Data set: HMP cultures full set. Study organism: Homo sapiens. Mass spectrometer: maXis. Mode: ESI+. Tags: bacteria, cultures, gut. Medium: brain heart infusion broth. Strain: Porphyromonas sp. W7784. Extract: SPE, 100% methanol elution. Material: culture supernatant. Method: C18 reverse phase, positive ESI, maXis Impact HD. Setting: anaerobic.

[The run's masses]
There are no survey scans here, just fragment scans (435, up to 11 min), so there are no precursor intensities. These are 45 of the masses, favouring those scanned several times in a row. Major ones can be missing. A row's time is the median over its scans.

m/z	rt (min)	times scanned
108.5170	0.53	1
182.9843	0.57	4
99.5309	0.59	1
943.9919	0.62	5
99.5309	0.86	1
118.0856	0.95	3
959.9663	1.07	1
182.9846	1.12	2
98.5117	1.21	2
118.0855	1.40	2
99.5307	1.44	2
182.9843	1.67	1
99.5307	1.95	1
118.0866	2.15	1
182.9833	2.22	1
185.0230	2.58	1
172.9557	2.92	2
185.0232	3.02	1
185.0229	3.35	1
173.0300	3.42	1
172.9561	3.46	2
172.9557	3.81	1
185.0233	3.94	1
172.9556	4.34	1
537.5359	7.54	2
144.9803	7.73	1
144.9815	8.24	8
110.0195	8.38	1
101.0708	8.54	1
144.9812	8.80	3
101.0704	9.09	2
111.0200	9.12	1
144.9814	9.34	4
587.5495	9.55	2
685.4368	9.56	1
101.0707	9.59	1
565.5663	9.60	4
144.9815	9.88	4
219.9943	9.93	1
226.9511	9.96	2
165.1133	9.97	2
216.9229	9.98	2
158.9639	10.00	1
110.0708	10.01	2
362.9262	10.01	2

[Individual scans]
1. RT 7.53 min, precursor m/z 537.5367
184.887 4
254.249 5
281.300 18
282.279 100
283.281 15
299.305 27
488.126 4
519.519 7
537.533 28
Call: Likely formula C34H68N2O2 ([M+H]+, ion C34H69N2O2+). Confidence 0.85. Likely class: Fatty Acyls.
Ranked candidates for C34H68N2O2 [M+H]+: 0.56 N-[2-(hexadecanoylamino)ethyl]hexadecanamide, CCCCCCCCCCCCCCCC(=O)NCCNC(=O)CCCCCCCCCCCCCCC; 0.44 other
Peak formulas, by exact mass: 537.533 = C34H69N2O2+ precursor; 299.305 = C18H39N2O+; 282.279 = C18H36NO+

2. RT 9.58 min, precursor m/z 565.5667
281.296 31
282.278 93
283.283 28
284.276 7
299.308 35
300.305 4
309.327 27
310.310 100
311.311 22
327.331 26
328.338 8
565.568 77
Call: Likely N-[2-(hexadecanoylamino)ethyl]octadecanamide, CCCCCCCCCCCCCCCCCC(=O)NCCNC(=O)CCCCCCCCCCCCCCC or a close isomer (C36H72N2O2, [M+H]+). Confidence 0.74. Likely class: Fatty Acyls. This scan alone may not settle the call.
Peak formulas, by exact mass: 565.568 = C36H73N2O2+ precursor; 310.310 = C20H40NO+; 309.327 = C20H41N2+; 282.278 = C18H36NO+; 281.296 = C18H37N2+

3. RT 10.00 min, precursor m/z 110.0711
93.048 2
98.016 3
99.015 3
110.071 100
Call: Likely formula C5H7N3 ([M+H]+, ion C5H8N3+).

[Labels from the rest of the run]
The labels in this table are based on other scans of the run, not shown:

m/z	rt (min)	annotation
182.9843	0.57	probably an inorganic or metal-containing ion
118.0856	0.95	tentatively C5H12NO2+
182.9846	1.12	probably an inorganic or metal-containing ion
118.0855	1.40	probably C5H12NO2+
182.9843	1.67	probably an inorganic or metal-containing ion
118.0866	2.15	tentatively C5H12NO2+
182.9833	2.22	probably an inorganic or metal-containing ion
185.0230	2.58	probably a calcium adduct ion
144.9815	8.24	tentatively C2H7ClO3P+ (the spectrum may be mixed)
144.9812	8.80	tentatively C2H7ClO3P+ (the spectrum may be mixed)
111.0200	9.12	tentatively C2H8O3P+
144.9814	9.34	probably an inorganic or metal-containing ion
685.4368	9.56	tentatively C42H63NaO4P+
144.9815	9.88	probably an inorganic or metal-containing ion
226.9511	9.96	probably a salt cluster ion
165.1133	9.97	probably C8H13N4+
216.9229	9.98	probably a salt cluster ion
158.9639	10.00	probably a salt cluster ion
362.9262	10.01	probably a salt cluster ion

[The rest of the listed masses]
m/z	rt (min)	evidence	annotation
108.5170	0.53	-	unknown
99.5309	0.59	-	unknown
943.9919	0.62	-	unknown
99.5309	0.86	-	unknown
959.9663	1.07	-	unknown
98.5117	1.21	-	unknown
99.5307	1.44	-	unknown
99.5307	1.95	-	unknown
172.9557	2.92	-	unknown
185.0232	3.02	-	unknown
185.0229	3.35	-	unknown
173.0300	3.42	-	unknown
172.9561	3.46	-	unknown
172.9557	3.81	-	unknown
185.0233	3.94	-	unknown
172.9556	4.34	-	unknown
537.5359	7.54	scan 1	probably C34H68N2O2 [M+H]+
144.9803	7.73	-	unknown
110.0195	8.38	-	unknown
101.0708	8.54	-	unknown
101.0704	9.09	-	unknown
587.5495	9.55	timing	probably [M+Na]+ of the molecule that gives 565.5663 (likely N-[2-(hexadecanoylamino)ethyl]octadecanamide or an isomer), usually a lab contaminant
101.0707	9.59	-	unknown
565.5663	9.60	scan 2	likely N-[2-(hexadecanoylamino)ethyl]octadecanamide or an isomer, C36H72N2O2 [M+H]+, usually a lab contaminant
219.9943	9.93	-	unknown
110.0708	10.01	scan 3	probably C5H7N3 [M+H]+

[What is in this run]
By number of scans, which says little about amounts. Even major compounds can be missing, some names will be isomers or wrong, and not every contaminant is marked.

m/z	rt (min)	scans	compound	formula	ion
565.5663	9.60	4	likely N-[2-(hexadecanoylamino)ethyl]octadecanamide or an isomer, usually a lab contaminant	C36H72N2O2	[M+H]+